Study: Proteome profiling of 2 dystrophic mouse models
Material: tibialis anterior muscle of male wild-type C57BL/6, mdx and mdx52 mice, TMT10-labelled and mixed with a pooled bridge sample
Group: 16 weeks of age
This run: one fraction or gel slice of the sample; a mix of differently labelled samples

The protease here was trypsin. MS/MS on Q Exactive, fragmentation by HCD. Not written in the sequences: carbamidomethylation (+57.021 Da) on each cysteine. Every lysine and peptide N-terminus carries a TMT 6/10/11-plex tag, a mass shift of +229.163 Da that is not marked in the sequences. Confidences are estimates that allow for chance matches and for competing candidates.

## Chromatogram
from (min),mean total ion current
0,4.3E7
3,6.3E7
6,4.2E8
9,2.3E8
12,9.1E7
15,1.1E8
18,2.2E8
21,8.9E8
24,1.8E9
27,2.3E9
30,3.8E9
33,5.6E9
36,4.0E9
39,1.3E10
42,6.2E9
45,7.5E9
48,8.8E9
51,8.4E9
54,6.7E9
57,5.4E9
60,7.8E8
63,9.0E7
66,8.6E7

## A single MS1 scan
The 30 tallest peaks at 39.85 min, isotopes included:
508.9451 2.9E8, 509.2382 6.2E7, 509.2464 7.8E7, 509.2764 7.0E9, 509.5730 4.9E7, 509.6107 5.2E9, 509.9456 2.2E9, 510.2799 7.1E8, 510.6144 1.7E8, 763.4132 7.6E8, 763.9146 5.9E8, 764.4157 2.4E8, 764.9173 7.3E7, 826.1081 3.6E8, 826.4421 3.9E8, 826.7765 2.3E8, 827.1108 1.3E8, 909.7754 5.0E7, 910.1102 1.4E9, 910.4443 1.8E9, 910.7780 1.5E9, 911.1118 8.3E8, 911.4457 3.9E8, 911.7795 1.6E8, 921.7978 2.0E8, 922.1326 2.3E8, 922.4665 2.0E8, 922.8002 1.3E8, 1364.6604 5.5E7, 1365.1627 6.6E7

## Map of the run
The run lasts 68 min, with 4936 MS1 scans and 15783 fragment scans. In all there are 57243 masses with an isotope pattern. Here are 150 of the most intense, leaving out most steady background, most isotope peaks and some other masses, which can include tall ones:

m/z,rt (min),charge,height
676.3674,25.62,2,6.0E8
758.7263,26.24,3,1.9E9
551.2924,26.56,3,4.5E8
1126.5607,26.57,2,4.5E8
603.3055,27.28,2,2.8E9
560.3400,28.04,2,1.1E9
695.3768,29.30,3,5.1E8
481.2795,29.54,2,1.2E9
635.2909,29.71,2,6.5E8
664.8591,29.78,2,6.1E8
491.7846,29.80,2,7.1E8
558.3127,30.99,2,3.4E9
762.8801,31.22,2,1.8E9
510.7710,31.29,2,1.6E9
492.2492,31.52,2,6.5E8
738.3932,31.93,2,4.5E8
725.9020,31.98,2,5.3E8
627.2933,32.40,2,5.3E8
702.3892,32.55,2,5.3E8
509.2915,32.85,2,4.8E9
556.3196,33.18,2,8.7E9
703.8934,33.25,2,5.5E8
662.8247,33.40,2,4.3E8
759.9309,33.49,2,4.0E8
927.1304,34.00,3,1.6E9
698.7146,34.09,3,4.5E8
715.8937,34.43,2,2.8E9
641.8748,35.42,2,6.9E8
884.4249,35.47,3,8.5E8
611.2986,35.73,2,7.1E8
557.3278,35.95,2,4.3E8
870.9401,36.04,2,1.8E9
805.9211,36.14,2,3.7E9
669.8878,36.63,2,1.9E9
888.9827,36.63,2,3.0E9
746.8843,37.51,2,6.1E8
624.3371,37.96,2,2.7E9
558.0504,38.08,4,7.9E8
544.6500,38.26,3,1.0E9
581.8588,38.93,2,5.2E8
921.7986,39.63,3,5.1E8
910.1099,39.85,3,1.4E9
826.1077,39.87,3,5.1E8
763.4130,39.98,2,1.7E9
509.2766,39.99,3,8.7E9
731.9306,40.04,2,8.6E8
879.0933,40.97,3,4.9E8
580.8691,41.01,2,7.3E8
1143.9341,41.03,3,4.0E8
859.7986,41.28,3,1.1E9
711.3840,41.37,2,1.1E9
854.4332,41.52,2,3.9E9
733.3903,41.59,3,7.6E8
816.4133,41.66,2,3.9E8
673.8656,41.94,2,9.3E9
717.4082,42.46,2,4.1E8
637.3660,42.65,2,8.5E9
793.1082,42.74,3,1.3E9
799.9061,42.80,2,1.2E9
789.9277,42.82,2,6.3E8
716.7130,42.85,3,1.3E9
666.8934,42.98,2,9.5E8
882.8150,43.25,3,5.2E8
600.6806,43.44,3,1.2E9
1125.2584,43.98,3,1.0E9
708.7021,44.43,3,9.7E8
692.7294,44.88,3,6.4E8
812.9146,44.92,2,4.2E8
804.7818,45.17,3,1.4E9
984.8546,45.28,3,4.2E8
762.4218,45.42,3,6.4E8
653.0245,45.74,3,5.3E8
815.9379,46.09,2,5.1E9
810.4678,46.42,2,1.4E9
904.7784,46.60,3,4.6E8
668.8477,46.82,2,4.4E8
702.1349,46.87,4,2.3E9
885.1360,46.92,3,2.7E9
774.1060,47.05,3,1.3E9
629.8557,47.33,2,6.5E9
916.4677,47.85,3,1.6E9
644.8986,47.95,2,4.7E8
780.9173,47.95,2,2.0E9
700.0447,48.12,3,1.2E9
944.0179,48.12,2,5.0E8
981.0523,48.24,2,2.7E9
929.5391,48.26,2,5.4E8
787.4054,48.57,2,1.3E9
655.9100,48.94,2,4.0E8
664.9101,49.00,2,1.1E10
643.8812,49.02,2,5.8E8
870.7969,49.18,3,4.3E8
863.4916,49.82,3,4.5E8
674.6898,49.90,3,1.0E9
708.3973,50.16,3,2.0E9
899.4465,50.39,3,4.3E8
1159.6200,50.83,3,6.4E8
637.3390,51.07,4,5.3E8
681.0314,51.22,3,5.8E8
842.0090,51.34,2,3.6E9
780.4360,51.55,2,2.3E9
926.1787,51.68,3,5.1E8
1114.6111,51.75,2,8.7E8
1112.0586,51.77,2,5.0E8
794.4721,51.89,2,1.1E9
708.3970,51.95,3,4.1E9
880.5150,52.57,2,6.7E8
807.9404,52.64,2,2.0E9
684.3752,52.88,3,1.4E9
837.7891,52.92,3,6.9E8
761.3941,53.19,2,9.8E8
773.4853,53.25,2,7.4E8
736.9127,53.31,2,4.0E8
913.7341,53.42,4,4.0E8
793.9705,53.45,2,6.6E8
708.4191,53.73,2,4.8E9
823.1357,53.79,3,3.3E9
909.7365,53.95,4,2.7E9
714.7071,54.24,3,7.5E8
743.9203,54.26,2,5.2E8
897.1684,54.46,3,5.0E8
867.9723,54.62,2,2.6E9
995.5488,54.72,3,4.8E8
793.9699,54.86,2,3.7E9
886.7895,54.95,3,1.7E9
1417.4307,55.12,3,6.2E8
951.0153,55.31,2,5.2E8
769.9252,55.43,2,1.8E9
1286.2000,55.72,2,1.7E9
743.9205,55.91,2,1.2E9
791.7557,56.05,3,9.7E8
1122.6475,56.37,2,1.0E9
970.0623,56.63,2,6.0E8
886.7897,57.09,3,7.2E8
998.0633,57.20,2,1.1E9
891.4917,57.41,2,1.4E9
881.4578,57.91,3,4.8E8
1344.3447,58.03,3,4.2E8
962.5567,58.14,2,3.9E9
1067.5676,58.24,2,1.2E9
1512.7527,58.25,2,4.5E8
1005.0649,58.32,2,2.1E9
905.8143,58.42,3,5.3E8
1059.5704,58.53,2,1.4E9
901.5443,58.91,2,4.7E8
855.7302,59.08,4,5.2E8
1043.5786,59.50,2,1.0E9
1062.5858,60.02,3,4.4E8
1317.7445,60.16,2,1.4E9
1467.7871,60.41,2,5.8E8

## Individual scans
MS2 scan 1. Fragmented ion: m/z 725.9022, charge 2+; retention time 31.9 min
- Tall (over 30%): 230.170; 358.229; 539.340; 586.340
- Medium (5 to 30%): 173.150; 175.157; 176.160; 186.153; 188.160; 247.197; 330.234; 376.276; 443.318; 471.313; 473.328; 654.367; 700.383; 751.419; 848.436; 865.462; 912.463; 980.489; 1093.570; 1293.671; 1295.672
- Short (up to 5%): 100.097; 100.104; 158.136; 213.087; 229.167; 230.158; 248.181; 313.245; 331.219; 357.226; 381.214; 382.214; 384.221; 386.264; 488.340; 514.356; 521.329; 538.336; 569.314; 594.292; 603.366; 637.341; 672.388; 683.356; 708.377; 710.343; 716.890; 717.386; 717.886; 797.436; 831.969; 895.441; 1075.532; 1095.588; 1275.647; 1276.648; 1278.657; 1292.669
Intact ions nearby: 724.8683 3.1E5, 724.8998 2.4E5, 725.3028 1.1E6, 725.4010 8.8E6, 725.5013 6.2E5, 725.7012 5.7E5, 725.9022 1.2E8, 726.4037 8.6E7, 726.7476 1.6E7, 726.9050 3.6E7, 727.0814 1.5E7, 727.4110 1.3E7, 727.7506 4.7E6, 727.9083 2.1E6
Peptide candidates:
- QIDNPDYK (prob. 0.99)
Protein: Calreticulin (Calr, P14211)
Identified fragments: [(376.276, "y1"), (539.340, "y2"), (654.367, "y3"), (751.419, "y4"), (865.462, "y5"), (980.489, "y6"), (1093.570, "y7"), (358.229, "b1"), (471.313, "b2"), (586.340, "b3"), (700.383, "b4"), (797.436, "b5"), (912.463, "b6"), (1075.532, "b7"), (521.329, "y2-18"), (637.341, "y3-17"), (848.436, "y5-17"), (569.314, "b3-17"), (683.356, "b4-17"), (895.441, "b6-17"), (330.234, "a1"), (443.318, "a2"), (672.388, "a4"), (716.890, "prec-18^2"), (717.386, "prec-17^2"), (213.087, "int(PD)"), (230.170, "intact tag"), (717.886, "prec-17^2 iso1")]

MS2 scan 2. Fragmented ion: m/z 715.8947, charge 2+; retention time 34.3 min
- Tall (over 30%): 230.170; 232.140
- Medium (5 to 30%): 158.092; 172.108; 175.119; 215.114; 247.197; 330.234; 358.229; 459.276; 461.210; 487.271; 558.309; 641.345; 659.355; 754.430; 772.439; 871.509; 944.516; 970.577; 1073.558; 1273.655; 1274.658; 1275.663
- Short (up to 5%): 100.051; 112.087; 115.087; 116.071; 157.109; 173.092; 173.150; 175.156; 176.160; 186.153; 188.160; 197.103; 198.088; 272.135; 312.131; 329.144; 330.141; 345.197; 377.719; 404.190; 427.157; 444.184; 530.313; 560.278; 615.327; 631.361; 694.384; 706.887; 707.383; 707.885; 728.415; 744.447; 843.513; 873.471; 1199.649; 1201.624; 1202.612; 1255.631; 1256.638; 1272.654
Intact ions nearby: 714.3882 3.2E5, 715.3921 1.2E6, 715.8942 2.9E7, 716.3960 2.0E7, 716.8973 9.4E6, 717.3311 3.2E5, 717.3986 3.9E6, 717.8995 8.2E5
Peptide candidates:
- QEATLVVGGDGR (prob. 0.99)
Protein: Phosphoglucomutase-1 (Pgm1, Q9D0F9)
Identified fragments: [(175.119, "y1"), (232.140, "y2"), (404.190, "y4"), (461.210, "y5"), (560.278, "y6"), (873.471, "y9"), (944.516, "y10"), (1073.558, "y11"), (358.229, "b1"), (487.271, "b2"), (558.309, "b3"), (659.355, "b4"), (772.439, "b5"), (871.509, "b6"), (970.577, "b7"), (1199.649, "b10"), (157.109, "y1-18"), (158.092, "y1-17"), (215.114, "y2-17"), (330.141, "y3-17"), (444.184, "y5-17"), (641.345, "b4-18"), (754.430, "b5-18"), (330.234, "a1"), (459.276, "a2"), (530.313, "a3"), (631.361, "a4"), (744.447, "a5"), (843.513, "a6"), (706.887, "prec-18^2"), (707.383, "prec-17^2"), (173.092, "int(AT)"), (329.144, "int(VGGD)"), (112.087, "Imm-R-17"), (230.170, "intact tag"), (707.885, "prec-17^2 iso1")]

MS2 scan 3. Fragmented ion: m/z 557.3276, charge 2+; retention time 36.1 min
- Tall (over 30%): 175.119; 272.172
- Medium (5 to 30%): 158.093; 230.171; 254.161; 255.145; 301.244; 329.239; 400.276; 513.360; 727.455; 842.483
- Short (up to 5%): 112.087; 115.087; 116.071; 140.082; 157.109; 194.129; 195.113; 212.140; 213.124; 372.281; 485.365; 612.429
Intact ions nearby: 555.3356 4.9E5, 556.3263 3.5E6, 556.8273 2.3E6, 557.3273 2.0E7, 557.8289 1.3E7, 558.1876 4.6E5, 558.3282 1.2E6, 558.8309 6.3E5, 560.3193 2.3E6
Peptide candidates:
- VAIVDDPR (prob. 0.99)
Protein: Myosin-binding protein C, slow-type (Mybpc1, Q6P6L5)
Identified fragments: [(175.119, "y1"), (272.172, "y2"), (329.239, "b1"), (400.276, "b2"), (513.360, "b3"), (612.429, "b4"), (727.455, "b5"), (842.483, "b6"), (157.109, "y1-18"), (158.093, "y1-17"), (254.161, "y2-18"), (255.145, "y2-17"), (301.244, "a1"), (372.281, "a2"), (485.365, "a3"), (112.087, "Imm-R-17"), (230.171, "intact tag")]

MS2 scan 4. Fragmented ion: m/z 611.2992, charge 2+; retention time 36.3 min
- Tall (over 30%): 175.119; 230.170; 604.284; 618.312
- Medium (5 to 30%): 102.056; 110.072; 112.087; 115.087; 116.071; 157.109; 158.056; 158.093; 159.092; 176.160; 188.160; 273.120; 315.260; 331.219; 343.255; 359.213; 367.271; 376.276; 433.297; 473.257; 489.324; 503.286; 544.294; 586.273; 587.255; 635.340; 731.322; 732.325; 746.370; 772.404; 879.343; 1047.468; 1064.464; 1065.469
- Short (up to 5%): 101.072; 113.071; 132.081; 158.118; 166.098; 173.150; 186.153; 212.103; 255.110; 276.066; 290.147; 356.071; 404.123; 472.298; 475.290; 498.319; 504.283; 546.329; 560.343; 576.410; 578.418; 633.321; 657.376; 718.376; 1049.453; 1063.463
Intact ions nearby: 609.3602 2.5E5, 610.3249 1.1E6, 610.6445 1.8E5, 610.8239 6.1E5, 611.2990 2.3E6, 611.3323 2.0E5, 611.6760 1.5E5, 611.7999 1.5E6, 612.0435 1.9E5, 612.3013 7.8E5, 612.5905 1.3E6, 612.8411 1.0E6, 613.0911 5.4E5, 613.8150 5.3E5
Peptide candidates:
- ICDQWDR (prob. 0.99)
Protein: Alpha-actinin-2 (Actn2, Q9JI91)
Identified fragments: [(175.119, "y1"), (290.147, "y2"), (604.284, "y4"), (879.343, "y6"), (343.255, "b1"), (503.286, "b2"), (618.312, "b3"), (746.370, "b4"), (1047.468, "b6"), (157.109, "y1-18"), (158.093, "y1-17"), (273.120, "y2-17"), (586.273, "y4-18"), (587.255, "y4-17"), (315.260, "a1"), (475.290, "a2"), (718.376, "a4"), (276.066, "int(CD)"), (404.123, "int(CDQ)"), (101.072, "Imm-Q"), (112.087, "Imm-R-17"), (159.092, "Imm-W"), (230.170, "intact tag")]

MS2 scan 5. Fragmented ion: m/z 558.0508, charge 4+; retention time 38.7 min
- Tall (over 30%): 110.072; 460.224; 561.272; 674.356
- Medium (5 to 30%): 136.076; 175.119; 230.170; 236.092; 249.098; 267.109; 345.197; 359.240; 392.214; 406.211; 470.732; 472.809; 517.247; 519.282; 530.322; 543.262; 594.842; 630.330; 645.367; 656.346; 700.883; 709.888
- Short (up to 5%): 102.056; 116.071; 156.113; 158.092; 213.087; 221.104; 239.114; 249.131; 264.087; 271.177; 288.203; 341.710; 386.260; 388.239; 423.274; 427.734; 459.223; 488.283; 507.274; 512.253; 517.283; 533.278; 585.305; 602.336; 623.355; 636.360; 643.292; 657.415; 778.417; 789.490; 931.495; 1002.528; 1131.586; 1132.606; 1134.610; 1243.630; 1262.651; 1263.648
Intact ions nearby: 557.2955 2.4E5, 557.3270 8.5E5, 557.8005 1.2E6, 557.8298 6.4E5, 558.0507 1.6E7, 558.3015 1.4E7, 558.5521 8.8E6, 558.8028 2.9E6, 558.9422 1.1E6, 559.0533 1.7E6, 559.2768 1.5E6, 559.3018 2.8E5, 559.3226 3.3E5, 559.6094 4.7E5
Peptide candidates:
- DDTLHETEDVKEAIR (prob. 0.99)
Protein: Cytochrome b-c1 complex subunit 7 (Uqcrb, Q9D855)
Identified fragments: [(175.119, "y1"), (288.203, "y2"), (359.240, "y3"), (488.283, "y4"), (423.274, "y5^2"), (472.809, "y6^2"), (530.322, "y7^2"), (594.842, "y8^2"), (645.367, "y9^2"), (709.888, "y10^2"), (778.417, "y11^2"), (519.282, "y11^3"), (345.197, "b1"), (460.224, "b2"), (561.272, "b3"), (674.356, "b4"), (406.211, "b5^2"), (470.732, "b6^2"), (643.292, "b9^2"), (158.092, "y1-17"), (271.177, "y2-17"), (636.360, "y9-18^2"), (700.883, "y10-18^2"), (543.262, "b3-18"), (656.346, "b4-18"), (512.253, "b7-18^2"), (533.278, "a3"), (239.114, "int(HE-28)"), (249.098, "int(HE-18)"), (267.109, "int(HE)"), (657.415, "int(VKEA)"), (102.056, "Imm-E"), (110.072, "Imm-H"), (230.170, "intact tag")]

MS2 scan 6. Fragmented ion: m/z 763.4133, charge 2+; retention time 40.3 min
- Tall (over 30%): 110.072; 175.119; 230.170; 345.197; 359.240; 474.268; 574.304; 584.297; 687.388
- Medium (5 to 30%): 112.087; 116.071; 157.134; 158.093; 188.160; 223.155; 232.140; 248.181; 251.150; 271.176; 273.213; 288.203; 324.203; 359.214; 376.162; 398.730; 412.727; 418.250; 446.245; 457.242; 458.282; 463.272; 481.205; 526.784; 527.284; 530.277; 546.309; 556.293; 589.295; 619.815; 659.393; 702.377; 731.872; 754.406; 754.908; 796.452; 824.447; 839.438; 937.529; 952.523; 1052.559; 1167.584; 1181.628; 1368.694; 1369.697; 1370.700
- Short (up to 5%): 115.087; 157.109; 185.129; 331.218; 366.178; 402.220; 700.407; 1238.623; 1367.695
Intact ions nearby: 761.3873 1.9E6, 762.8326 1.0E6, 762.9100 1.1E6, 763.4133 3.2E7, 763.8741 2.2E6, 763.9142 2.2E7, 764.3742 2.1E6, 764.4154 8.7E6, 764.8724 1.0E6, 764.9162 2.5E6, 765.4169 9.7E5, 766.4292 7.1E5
Peptide candidates:
- DTQLHLDDALR (prob. 0.99)
Protein: Myosin-4 (Myh4, Q5SX39) (or a close relative)
Identified fragments: [(175.119, "y1"), (288.203, "y2"), (359.240, "y3"), (474.268, "y4"), (589.295, "y5"), (702.377, "y6"), (839.438, "y7"), (952.523, "y8"), (1181.628, "y10"), (345.197, "b1"), (446.245, "b2"), (574.304, "b3"), (687.388, "b4"), (824.447, "b5"), (412.727, "b5^2"), (937.529, "b6"), (1052.559, "b7"), (526.784, "b7^2"), (1167.584, "b8"), (584.297, "b8^2"), (1238.623, "b9"), (619.815, "b9^2"), (157.109, "y1-18"), (158.093, "y1-17"), (271.176, "y2-17"), (457.242, "y4-17"), (556.293, "b3-18"), (418.250, "a2"), (546.309, "a3"), (659.393, "a4"), (796.452, "a5"), (754.406, "prec-18^2"), (157.134, "int(AL-28)"), (185.129, "int(AL)"), (223.155, "int(LH-28)"), (251.150, "int(LH)"), (366.178, "int(HLD)"), (481.205, "int(HLDD)"), (110.072, "Imm-H"), (112.087, "Imm-R-17"), (230.170, "intact tag"), (527.284, "b7^2 iso1"), (754.908, "prec-18^2 iso1")]

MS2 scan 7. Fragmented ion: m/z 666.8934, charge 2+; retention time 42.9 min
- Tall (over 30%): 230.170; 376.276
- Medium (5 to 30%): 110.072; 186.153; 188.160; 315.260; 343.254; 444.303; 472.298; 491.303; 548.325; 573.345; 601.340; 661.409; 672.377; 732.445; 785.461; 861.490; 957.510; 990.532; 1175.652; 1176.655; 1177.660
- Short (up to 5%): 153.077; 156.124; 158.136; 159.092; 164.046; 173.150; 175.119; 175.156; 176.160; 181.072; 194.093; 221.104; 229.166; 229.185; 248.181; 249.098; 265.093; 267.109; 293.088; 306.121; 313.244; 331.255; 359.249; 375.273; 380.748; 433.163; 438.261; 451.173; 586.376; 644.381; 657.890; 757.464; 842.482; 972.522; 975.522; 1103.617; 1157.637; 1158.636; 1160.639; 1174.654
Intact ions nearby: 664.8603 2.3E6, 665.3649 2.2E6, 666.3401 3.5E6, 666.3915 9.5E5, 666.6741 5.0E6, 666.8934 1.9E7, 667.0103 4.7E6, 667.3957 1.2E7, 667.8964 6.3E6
Peptide candidates:
- IEEALGDK (prob. 0.99)
Protein: Beta-enolase (Eno3, P21550)
Identified fragments: [(376.276, "y1"), (491.303, "y2"), (548.325, "y3"), (661.409, "y4"), (732.445, "y5"), (861.490, "y6"), (990.532, "y7"), (343.254, "b1"), (472.298, "b2"), (601.340, "b3"), (672.377, "b4"), (785.461, "b5"), (842.482, "b6"), (957.510, "b7"), (359.249, "y1-17"), (644.381, "y4-17"), (972.522, "y7-18"), (315.260, "a1"), (444.303, "a2"), (573.345, "a3"), (757.464, "a5"), (657.890, "prec-18^2"), (230.170, "intact tag")]

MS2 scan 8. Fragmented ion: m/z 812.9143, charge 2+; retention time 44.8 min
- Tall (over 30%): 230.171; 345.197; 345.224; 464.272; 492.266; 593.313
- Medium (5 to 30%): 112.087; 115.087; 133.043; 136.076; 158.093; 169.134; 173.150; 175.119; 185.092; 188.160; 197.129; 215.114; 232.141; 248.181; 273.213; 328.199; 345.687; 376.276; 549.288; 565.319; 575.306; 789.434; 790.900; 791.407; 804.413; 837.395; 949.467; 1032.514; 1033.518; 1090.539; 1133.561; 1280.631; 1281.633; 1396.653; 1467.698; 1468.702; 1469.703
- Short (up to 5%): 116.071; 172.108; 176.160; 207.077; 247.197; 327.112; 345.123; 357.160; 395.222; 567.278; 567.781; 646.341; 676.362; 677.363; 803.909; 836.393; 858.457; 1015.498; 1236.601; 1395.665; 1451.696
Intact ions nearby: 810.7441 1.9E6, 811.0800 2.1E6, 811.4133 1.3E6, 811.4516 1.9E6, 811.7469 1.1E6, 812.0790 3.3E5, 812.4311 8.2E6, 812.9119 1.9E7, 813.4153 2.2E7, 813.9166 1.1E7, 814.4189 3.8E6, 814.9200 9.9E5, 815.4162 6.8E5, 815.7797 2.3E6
Peptide candidates:
- DFTPVCTTELGR (prob. 0.99)
Protein: Peroxiredoxin-6 (Prdx6, O08709)
Identified fragments: [(175.119, "y1"), (232.141, "y2"), (345.224, "y3"), (676.362, "y6"), (836.393, "y7"), (1032.514, "y9"), (1133.561, "y10"), (1280.631, "y11"), (345.197, "b1"), (492.266, "b2"), (593.313, "b3"), (789.434, "b5"), (949.467, "b6"), (158.093, "y1-17"), (215.114, "y2-17"), (328.199, "y3-17"), (464.272, "a2"), (565.319, "a3"), (803.909, "prec-18^2"), (169.134, "int(PV-28)"), (197.129, "int(PV)"), (357.160, "int(PVC)"), (112.087, "Imm-R-17"), (133.043, "Imm-C(cam)"), (230.171, "intact tag"), (1033.518, "y9 iso1"), (1281.633, "y11 iso1")]

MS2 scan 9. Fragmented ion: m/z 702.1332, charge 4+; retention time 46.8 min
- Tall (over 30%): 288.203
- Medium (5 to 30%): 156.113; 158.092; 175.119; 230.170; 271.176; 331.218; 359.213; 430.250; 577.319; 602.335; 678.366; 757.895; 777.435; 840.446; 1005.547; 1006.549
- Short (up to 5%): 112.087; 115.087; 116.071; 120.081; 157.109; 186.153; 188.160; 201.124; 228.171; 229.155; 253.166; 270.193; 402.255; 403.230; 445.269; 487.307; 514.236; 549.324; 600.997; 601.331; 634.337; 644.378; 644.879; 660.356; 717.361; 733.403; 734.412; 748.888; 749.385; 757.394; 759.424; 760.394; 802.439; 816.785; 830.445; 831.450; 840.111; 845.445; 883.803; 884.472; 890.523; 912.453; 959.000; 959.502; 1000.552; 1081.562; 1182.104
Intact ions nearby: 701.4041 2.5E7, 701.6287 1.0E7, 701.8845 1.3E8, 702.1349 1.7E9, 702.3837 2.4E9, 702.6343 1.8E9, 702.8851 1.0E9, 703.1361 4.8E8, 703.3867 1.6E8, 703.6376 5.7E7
Peptide candidates:
- EAFTVIDQNRDGIIDKEDLR (prob. 0.99)
Protein: Myosin regulatory light chain 11 (Myl11, P97457)
Identified fragments: [(175.119, "y1"), (288.203, "y2"), (403.230, "y3"), (445.269, "y5^2"), (644.378, "y9^2"), (600.997, "y13^3"), (359.213, "b1"), (430.250, "b2"), (577.319, "b3"), (678.366, "b4"), (777.435, "b5"), (890.523, "b6"), (1005.547, "b7"), (959.000, "b15^2"), (840.111, "b18^3"), (157.109, "y1-18"), (158.092, "y1-17"), (270.193, "y2-18"), (271.176, "y2-17"), (660.356, "b4-18"), (759.424, "b5-18"), (331.218, "a1"), (402.255, "a2"), (549.324, "a3"), (201.124, "int(TV)"), (487.307, "int(KE)"), (514.236, "int(DQNR)"), (602.335, "int(DKE)"), (717.361, "int(DKED)"), (112.087, "Imm-R-17"), (120.081, "Imm-F"), (230.170, "intact tag"), (644.879, "y9^2 iso1"), (1006.549, "b7 iso1")]

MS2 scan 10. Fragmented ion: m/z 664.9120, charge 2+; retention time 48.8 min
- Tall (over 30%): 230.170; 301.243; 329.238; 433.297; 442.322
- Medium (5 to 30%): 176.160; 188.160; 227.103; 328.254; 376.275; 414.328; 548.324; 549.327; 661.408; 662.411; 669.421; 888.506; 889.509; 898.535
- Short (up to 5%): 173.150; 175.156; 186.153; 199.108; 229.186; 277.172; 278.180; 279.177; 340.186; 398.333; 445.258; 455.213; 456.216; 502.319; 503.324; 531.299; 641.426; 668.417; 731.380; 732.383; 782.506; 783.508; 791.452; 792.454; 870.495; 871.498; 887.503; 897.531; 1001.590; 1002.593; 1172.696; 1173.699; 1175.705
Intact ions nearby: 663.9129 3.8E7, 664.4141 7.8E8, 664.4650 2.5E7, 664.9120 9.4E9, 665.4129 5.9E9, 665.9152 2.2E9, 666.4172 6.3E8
Peptide candidates:
- VIPELN[Deamidated]GK (prob. 0.99)
Protein: Glyceraldehyde-3-phosphate dehydrogenase (Gapdh, P16858)
Identified fragments: [(376.275, "y1"), (433.297, "y2"), (548.324, "y3"), (661.408, "y4"), (887.503, "y6"), (329.238, "b1"), (442.322, "b2"), (668.417, "b4"), (531.299, "y3-17"), (301.243, "a1"), (414.328, "a2"), (199.108, "int(PE-28)"), (227.103, "int(PE)"), (340.186, "int(IPE)"), (455.213, "int(PELN[Deamidated])"), (230.170, "intact tag")]

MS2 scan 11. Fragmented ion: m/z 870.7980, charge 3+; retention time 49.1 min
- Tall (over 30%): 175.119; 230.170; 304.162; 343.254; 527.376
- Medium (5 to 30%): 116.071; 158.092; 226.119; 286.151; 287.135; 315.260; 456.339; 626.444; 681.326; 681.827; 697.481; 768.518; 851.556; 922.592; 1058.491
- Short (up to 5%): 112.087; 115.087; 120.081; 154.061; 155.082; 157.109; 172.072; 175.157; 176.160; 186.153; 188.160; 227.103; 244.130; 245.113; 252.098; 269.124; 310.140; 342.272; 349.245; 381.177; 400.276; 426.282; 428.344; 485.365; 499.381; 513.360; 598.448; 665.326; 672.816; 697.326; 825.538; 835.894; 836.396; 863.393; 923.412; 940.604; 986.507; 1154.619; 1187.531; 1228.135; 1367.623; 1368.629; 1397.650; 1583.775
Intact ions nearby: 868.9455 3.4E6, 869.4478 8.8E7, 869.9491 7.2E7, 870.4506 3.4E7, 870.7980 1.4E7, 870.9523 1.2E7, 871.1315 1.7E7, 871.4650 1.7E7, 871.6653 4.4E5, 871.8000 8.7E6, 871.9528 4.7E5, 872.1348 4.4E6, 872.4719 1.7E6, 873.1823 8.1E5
Peptide candidates:
- LLAVAATAPPDAPNREEVFDER (prob. 0.99)
Protein: Vinculin (Vcl, Q64727)
Identified fragments: [(175.119, "y1"), (304.162, "y2"), (665.326, "y5"), (923.412, "y7"), (681.326, "y11^2"), (835.894, "y14^2"), (343.254, "b1"), (456.339, "b2"), (527.376, "b3"), (626.444, "b4"), (697.481, "b5"), (768.518, "b6"), (940.604, "b8"), (157.109, "y1-18"), (158.092, "y1-17"), (286.151, "y2-18"), (287.135, "y2-17"), (672.816, "y11-17^2"), (851.556, "b7-18"), (922.592, "b8-18"), (315.260, "a1"), (428.344, "a2"), (499.381, "a3"), (598.448, "a4"), (226.119, "int(AAT-18)"), (244.130, "int(AAT)"), (310.140, "int(PPD)"), (381.177, "int(APPD)"), (112.087, "Imm-R-17"), (120.081, "Imm-F"), (230.170, "intact tag"), (681.827, "y11^2 iso1"), (836.396, "y14^2 iso1")]

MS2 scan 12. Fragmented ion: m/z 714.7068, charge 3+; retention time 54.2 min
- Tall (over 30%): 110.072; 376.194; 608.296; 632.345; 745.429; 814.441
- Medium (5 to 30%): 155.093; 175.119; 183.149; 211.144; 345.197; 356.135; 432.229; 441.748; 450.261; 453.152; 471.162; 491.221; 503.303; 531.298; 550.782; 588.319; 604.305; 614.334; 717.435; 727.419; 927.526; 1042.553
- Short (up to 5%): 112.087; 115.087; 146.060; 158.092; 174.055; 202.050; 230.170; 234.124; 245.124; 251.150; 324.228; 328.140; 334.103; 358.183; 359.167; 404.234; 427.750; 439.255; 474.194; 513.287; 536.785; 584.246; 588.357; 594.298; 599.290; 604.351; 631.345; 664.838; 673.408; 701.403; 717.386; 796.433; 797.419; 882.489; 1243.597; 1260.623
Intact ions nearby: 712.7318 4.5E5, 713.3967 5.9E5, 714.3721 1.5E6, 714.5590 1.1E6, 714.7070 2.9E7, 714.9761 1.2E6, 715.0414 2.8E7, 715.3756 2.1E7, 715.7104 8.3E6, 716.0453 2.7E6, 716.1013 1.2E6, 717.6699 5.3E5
Peptide candidates:
- DSVTLHW[Dioxidation]DLPLIDGGSR (prob. 0.90)
Protein: Titin (Ttn, A2ASS6)
Identified fragments: [(175.119, "y1"), (376.194, "y4"), (491.221, "y5"), (604.305, "y6"), (717.386, "y7"), (814.441, "y8"), (927.526, "y9"), (1042.553, "y10"), (1260.623, "y11"), (345.197, "b1"), (432.229, "b2"), (531.298, "b3"), (632.345, "b4"), (745.429, "b5"), (882.489, "b6"), (441.748, "b6^2"), (550.782, "b7^2"), (608.296, "b8^2"), (664.838, "b9^2"), (158.092, "y1-17"), (245.124, "y2-17"), (358.183, "y4-18"), (359.167, "y4-17"), (474.194, "y5-17"), (796.433, "y8-18"), (797.419, "y8-17"), (1243.597, "y11-17"), (513.287, "b3-18"), (614.334, "b4-18"), (727.419, "b5-18"), (599.290, "b8-18^2"), (404.234, "a2"), (503.303, "a3"), (604.351, "a4"), (717.435, "a5"), (183.149, "int(LP-28)"), (211.144, "int(LP)"), (251.150, "int(LH)"), (324.228, "int(LPL)"), (328.140, "int(HW[Dioxidation]-28)"), (334.103, "int(W[Dioxidation]D)"), (356.135, "int(HW[Dioxidation])"), (439.255, "int(DLPL)"), (471.162, "int(HW[Dioxidation]D)"), (584.246, "int(LHW[Dioxidation]D)"), (110.072, "Imm-H"), (112.087, "Imm-R-17"), (230.170, "intact tag")]

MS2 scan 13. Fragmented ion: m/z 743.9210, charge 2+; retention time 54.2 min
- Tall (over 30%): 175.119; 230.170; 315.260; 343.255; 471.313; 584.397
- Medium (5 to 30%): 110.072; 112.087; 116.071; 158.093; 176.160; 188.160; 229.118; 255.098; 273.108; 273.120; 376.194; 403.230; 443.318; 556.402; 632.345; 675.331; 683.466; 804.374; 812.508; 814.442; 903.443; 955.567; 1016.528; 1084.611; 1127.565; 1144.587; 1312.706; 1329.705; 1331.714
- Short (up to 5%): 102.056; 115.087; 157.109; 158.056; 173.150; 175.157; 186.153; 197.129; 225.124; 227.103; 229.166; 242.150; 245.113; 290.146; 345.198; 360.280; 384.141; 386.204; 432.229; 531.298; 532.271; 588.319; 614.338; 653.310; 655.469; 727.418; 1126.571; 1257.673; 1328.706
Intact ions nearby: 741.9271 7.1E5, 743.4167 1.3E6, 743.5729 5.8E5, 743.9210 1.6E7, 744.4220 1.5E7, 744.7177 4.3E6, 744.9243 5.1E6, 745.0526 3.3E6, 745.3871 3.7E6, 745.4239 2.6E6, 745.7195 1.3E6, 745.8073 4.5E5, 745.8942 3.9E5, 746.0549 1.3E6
Peptide candidates:
- IQLLEEELDR (prob. 0.99)
Protein: Tropomyosin alpha-4 chain (Tpm4, Q6IRU2)
Identified fragments: [(175.119, "y1"), (290.146, "y2"), (403.230, "y3"), (532.271, "y4"), (903.443, "y7"), (1016.528, "y8"), (1144.587, "y9"), (343.255, "b1"), (471.313, "b2"), (584.397, "b3"), (955.567, "b6"), (1084.611, "b7"), (157.109, "y1-18"), (158.093, "y1-17"), (273.120, "y2-17"), (386.204, "y3-17"), (1126.571, "y9-18"), (1127.565, "y9-17"), (315.260, "a1"), (443.318, "a2"), (556.402, "a3"), (229.118, "int(LD)"), (242.150, "int(QL)"), (102.056, "Imm-E"), (112.087, "Imm-R-17"), (230.170, "intact tag")]

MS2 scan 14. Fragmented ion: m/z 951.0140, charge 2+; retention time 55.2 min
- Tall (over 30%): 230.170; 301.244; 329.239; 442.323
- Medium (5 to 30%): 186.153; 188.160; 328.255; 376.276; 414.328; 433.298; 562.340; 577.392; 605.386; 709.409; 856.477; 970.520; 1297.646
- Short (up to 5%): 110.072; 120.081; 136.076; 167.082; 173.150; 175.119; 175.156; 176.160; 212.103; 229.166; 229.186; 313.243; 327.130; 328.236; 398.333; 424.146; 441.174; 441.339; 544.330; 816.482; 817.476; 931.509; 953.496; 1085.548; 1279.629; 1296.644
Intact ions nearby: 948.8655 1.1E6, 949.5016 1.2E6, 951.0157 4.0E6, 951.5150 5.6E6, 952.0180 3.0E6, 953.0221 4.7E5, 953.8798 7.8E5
Peptide candidates:
- VLYPNDNFFEGK (prob. 0.99)
Protein: Glycogen phosphorylase, muscle form (Pygm, Q9WUB3) (or a close relative)
Identified fragments: [(376.276, "y1"), (433.298, "y2"), (562.340, "y3"), (709.409, "y4"), (856.477, "y5"), (970.520, "y6"), (1085.548, "y7"), (1296.644, "y9"), (329.239, "b1"), (442.323, "b2"), (605.386, "b3"), (816.482, "b5"), (931.509, "b6"), (544.330, "y3-18"), (953.496, "y6-17"), (301.244, "a1"), (414.328, "a2"), (577.392, "a3"), (212.103, "int(PN)"), (327.130, "int(PND)"), (441.174, "int(PNDN)"), (120.081, "Imm-F"), (136.076, "Imm-Y"), (230.170, "intact tag"), (1297.646, "y9 iso1")]

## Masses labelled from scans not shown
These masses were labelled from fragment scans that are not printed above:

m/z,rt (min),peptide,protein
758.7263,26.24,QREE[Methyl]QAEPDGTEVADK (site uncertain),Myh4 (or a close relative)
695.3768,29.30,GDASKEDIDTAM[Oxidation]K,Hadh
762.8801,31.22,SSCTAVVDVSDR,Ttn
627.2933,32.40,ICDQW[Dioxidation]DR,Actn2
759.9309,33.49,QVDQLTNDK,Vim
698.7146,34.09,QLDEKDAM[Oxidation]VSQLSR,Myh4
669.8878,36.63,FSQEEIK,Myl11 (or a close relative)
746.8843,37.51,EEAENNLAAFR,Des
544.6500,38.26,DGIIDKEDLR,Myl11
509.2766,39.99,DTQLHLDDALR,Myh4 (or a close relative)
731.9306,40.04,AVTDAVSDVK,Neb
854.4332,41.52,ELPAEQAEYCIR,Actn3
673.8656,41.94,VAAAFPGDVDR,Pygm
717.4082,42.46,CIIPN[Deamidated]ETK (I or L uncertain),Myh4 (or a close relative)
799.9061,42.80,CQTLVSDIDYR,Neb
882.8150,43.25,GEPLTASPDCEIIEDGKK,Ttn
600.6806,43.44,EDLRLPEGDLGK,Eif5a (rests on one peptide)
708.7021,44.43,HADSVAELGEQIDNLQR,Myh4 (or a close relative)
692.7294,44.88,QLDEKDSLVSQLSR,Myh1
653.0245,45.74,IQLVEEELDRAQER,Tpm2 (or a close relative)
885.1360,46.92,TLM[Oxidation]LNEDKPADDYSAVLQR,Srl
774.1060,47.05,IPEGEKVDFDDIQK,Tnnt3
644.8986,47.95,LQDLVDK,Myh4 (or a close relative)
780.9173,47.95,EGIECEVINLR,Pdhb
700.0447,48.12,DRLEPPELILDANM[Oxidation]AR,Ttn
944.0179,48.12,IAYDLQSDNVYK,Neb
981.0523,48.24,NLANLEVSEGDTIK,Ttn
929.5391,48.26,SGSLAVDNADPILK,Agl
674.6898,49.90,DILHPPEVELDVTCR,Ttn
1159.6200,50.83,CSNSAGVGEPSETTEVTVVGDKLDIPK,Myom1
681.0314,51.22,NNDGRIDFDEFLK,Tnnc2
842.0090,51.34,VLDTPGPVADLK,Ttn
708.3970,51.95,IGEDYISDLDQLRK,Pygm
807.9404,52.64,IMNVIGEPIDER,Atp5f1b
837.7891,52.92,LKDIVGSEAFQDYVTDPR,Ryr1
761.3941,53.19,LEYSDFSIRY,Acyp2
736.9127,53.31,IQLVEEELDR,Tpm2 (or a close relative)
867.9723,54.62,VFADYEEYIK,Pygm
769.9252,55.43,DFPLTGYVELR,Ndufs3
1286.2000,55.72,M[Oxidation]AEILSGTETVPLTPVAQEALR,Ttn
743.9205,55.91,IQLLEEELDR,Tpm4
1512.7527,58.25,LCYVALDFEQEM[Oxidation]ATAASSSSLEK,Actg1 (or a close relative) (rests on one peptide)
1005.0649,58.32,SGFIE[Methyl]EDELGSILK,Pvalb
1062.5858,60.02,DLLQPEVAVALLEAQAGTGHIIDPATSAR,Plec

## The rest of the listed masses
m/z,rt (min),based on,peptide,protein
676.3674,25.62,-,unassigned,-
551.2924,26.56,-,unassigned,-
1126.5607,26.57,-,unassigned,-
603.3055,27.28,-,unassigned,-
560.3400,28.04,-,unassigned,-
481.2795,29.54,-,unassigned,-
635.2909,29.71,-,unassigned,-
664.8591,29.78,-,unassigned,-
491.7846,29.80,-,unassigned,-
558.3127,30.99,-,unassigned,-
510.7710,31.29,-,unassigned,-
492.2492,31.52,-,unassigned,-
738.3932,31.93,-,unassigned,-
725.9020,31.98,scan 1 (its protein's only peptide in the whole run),QIDNPDYK,Calr (rests on one peptide)
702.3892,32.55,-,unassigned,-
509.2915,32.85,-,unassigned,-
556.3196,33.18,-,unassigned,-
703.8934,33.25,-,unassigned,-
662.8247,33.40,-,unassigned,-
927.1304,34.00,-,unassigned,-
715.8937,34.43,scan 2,QEATLVVGGDGR,Pgm1
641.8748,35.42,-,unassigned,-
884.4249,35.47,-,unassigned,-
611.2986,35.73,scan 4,ICDQWDR,Actn2
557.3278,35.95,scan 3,VAIVDDPR,Mybpc1
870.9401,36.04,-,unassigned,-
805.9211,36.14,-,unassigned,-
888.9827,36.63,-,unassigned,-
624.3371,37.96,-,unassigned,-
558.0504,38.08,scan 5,DDTLHETEDVKEAIR,Uqcrb
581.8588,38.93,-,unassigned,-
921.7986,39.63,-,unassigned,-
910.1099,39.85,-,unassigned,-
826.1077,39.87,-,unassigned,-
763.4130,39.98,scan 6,DTQLHLDDALR,Myh4 (or a close relative)
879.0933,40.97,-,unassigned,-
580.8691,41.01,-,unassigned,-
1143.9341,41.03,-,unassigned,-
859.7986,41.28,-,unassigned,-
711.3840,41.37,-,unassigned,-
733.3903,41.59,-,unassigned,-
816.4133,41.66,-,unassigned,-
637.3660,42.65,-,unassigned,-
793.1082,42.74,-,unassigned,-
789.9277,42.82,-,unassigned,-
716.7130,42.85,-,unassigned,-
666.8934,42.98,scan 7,IEEALGDK,Eno3
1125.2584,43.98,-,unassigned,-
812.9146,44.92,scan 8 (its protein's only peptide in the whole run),DFTPVCTTELGR,Prdx6 (rests on one peptide)
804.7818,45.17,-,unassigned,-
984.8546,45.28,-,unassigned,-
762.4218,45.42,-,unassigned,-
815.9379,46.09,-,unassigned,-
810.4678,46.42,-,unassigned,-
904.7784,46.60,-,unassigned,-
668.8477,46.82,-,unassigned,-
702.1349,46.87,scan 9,EAFTVIDQNRDGIIDKEDLR,Myl11
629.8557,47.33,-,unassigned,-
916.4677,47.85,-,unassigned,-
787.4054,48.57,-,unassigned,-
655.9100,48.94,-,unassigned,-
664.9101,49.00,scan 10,VIPELN[Deamidated]GK,Gapdh
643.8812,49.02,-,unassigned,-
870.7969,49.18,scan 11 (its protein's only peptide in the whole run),LLAVAATAPPDAPNREEVFDER,Vcl (rests on one peptide)
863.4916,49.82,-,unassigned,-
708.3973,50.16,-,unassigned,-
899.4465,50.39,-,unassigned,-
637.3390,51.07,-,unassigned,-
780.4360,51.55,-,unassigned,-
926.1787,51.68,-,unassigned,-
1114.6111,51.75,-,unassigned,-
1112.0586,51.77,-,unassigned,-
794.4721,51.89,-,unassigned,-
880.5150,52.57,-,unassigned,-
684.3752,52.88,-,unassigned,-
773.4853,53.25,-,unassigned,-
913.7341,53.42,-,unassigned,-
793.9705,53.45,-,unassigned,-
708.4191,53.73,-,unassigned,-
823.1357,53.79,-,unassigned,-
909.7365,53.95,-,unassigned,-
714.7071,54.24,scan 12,DSVTLHW[Dioxidation]DLPLIDGGSR,Ttn
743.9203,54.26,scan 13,IQLLEEELDR,Tpm4
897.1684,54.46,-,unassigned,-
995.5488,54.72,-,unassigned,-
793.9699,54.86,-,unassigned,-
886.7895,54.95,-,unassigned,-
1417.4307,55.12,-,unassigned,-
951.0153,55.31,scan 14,VLYPNDNFFEGK,Pygm (or a close relative)
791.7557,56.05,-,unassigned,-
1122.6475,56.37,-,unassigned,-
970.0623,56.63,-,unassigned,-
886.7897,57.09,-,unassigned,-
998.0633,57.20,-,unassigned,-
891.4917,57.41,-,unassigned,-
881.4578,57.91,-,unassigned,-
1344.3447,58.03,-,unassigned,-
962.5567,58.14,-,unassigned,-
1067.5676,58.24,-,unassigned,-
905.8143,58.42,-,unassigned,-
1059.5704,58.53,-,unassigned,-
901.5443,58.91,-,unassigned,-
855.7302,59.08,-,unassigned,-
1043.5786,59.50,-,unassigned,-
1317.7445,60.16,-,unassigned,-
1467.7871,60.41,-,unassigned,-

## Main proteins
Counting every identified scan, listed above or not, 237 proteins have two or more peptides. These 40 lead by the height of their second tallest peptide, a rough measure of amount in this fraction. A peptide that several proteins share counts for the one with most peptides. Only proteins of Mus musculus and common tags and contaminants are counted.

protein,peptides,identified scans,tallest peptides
"Glycogen phosphorylase, muscle form (Pygm, Q9WUB3)",16,34,9.3E9 4.1E9 2.6E9
"Titin (Ttn, A2ASS6)",211,264,3.6E9 2.7E9 1.8E9
"Myosin-4 (Myh4, Q5SX39)",96,200,8.7E9 1.9E9 9.7E8
"Myosin regulatory light chain 11 (Myl11, P97457)",12,33,2.3E9 1.9E9 1.0E9
"Actin, alpha skeletal muscle (Acta1, P68134)",11,22,2.3E9 1.2E9 1.3E8
"Nebulin (Neb, A0A571BF58)",67,77,1.2E9 8.6E8 5.0E8
"Tropomyosin beta chain (Tpm2, P58774)",23,35,5.3E8 4.0E8 3.7E8
"Creatine kinase M-type (Ckm, P07310)",10,16,4.7E8 3.8E8 8.5E7
"Myosin-1 (Myh1, Q5SX40)",28,39,6.4E8 3.0E8 1.3E8
"Myomesin-1 (Myom1, Q62234)",15,18,6.4E8 2.7E8 2.6E8
"Alpha-actinin-3 (Actn3, O88990)",21,30,3.9E9 2.4E8 1.5E8
"Troponin C, skeletal muscle (Tnnc2, P20801)",11,14,5.8E8 2.4E8 3.1E7
"Troponin T, fast skeletal muscle (Tnnt3, Q9QZ47)",6,13,1.3E9 2.4E8 2.0E8
"Parvalbumin alpha (Pvalb, P32848)",6,8,2.1E9 2.0E8 9.5E7
"Myosin light chain 1/3, skeletal muscle isoform (Myl1, P05977)",12,18,2.0E8 1.9E8 8.1E7
"Beta-enolase (Eno3, P21550)",7,12,9.5E8 1.8E8 1.6E8
"Sarcoplasmic/endoplasmic reticulum calcium ATPase 1 (Atp2a1, Q8R429)",20,34,2.9E8 1.7E8 9.1E7
"60 kDa heat shock protein, mitochondrial (Hspd1, P63038)",3,6,3.9E8 1.7E8 1.9E6
"Tropomyosin alpha-1 chain (Tpm1, P58771)",15,21,1.8E8 1.6E8 6.6E7
"Plectin (Plec, Q9QXS1)",27,40,4.4E8 1.5E8 5.8E7
"Desmin (Des, P31001)",8,9,6.1E8 1.4E8 7.0E7
"Annexin A5 (Anxa5, P48036)",5,7,1.9E8 1.3E8 6.8E6
"Alpha-actinin-2 (Actn2, Q9JI91)",12,19,7.1E8 1.1E8 8.7E7
"Pyruvate kinase PKM (Pkm, P52480)",10,12,1.7E8 1.1E8 6.4E7
"L-lactate dehydrogenase A chain (Ldha, P06151)",2,2,2.3E8 1.1E8
"Sarcalumenin (Srl, Q7TQ48)",9,15,2.7E9 1.0E8 1.2E7
"Alpha-enolase (Eno1, P17182)",4,5,1.9E8 8.9E7 1.1E7
"Programmed cell death 6-interacting protein (Pdcd6ip, Q9WU78)",3,3,9.4E7 8.5E7 1.8E6
"Phosphoglucomutase-1 (Pgm1, Q9D0F9)",6,9,2.8E9 8.1E7 1.5E7
"Collagen alpha-3(VI) chain (Col6a3, E9PWQ3)",10,12,1.4E8 7.9E7 3.4E7
"Ryanodine receptor 1 (Ryr1, E9PZQ0)",14,18,6.9E8 7.8E7 1.1E7
"Myomesin 2 (Myom2, Q14BI5)",8,9,9.4E7 7.2E7 5.0E7
"Fructose-bisphosphate aldolase A (Aldoa, P05064)",7,13,2.6E8 6.8E7 4.2E7
"Myosin-binding protein C, fast-type (Mybpc2, Q5XKE0)",20,22,1.9E8 6.4E7 4.6E7
"Myosin-binding protein C, slow-type (Mybpc1, Q6P6L5)",14,15,4.3E8 6.2E7 3.7E7
"Laminin subunit beta-2 (Lamb2, Q61292)",3,3,7.4E7 6.1E7 4.3E6
"ATP synthase F(1) complex subunit alpha, mitochondrial (Atp5f1a, Q03265)",11,13,1.2E8 5.5E7 5.4E7
"Peroxisomal multifunctional enzyme type 2 (Hsd17b4, P51660)",2,4,6.6E7 5.0E7
"Heat shock cognate 71 kDa protein (Hspa8, P63017)",8,9,7.6E7 4.6E7 2.2E7
"Basement membrane-specific heparan sulfate proteoglycan core protein (Hspg2, Q05793)",4,6,3.0E8 4.4E7 2.4E7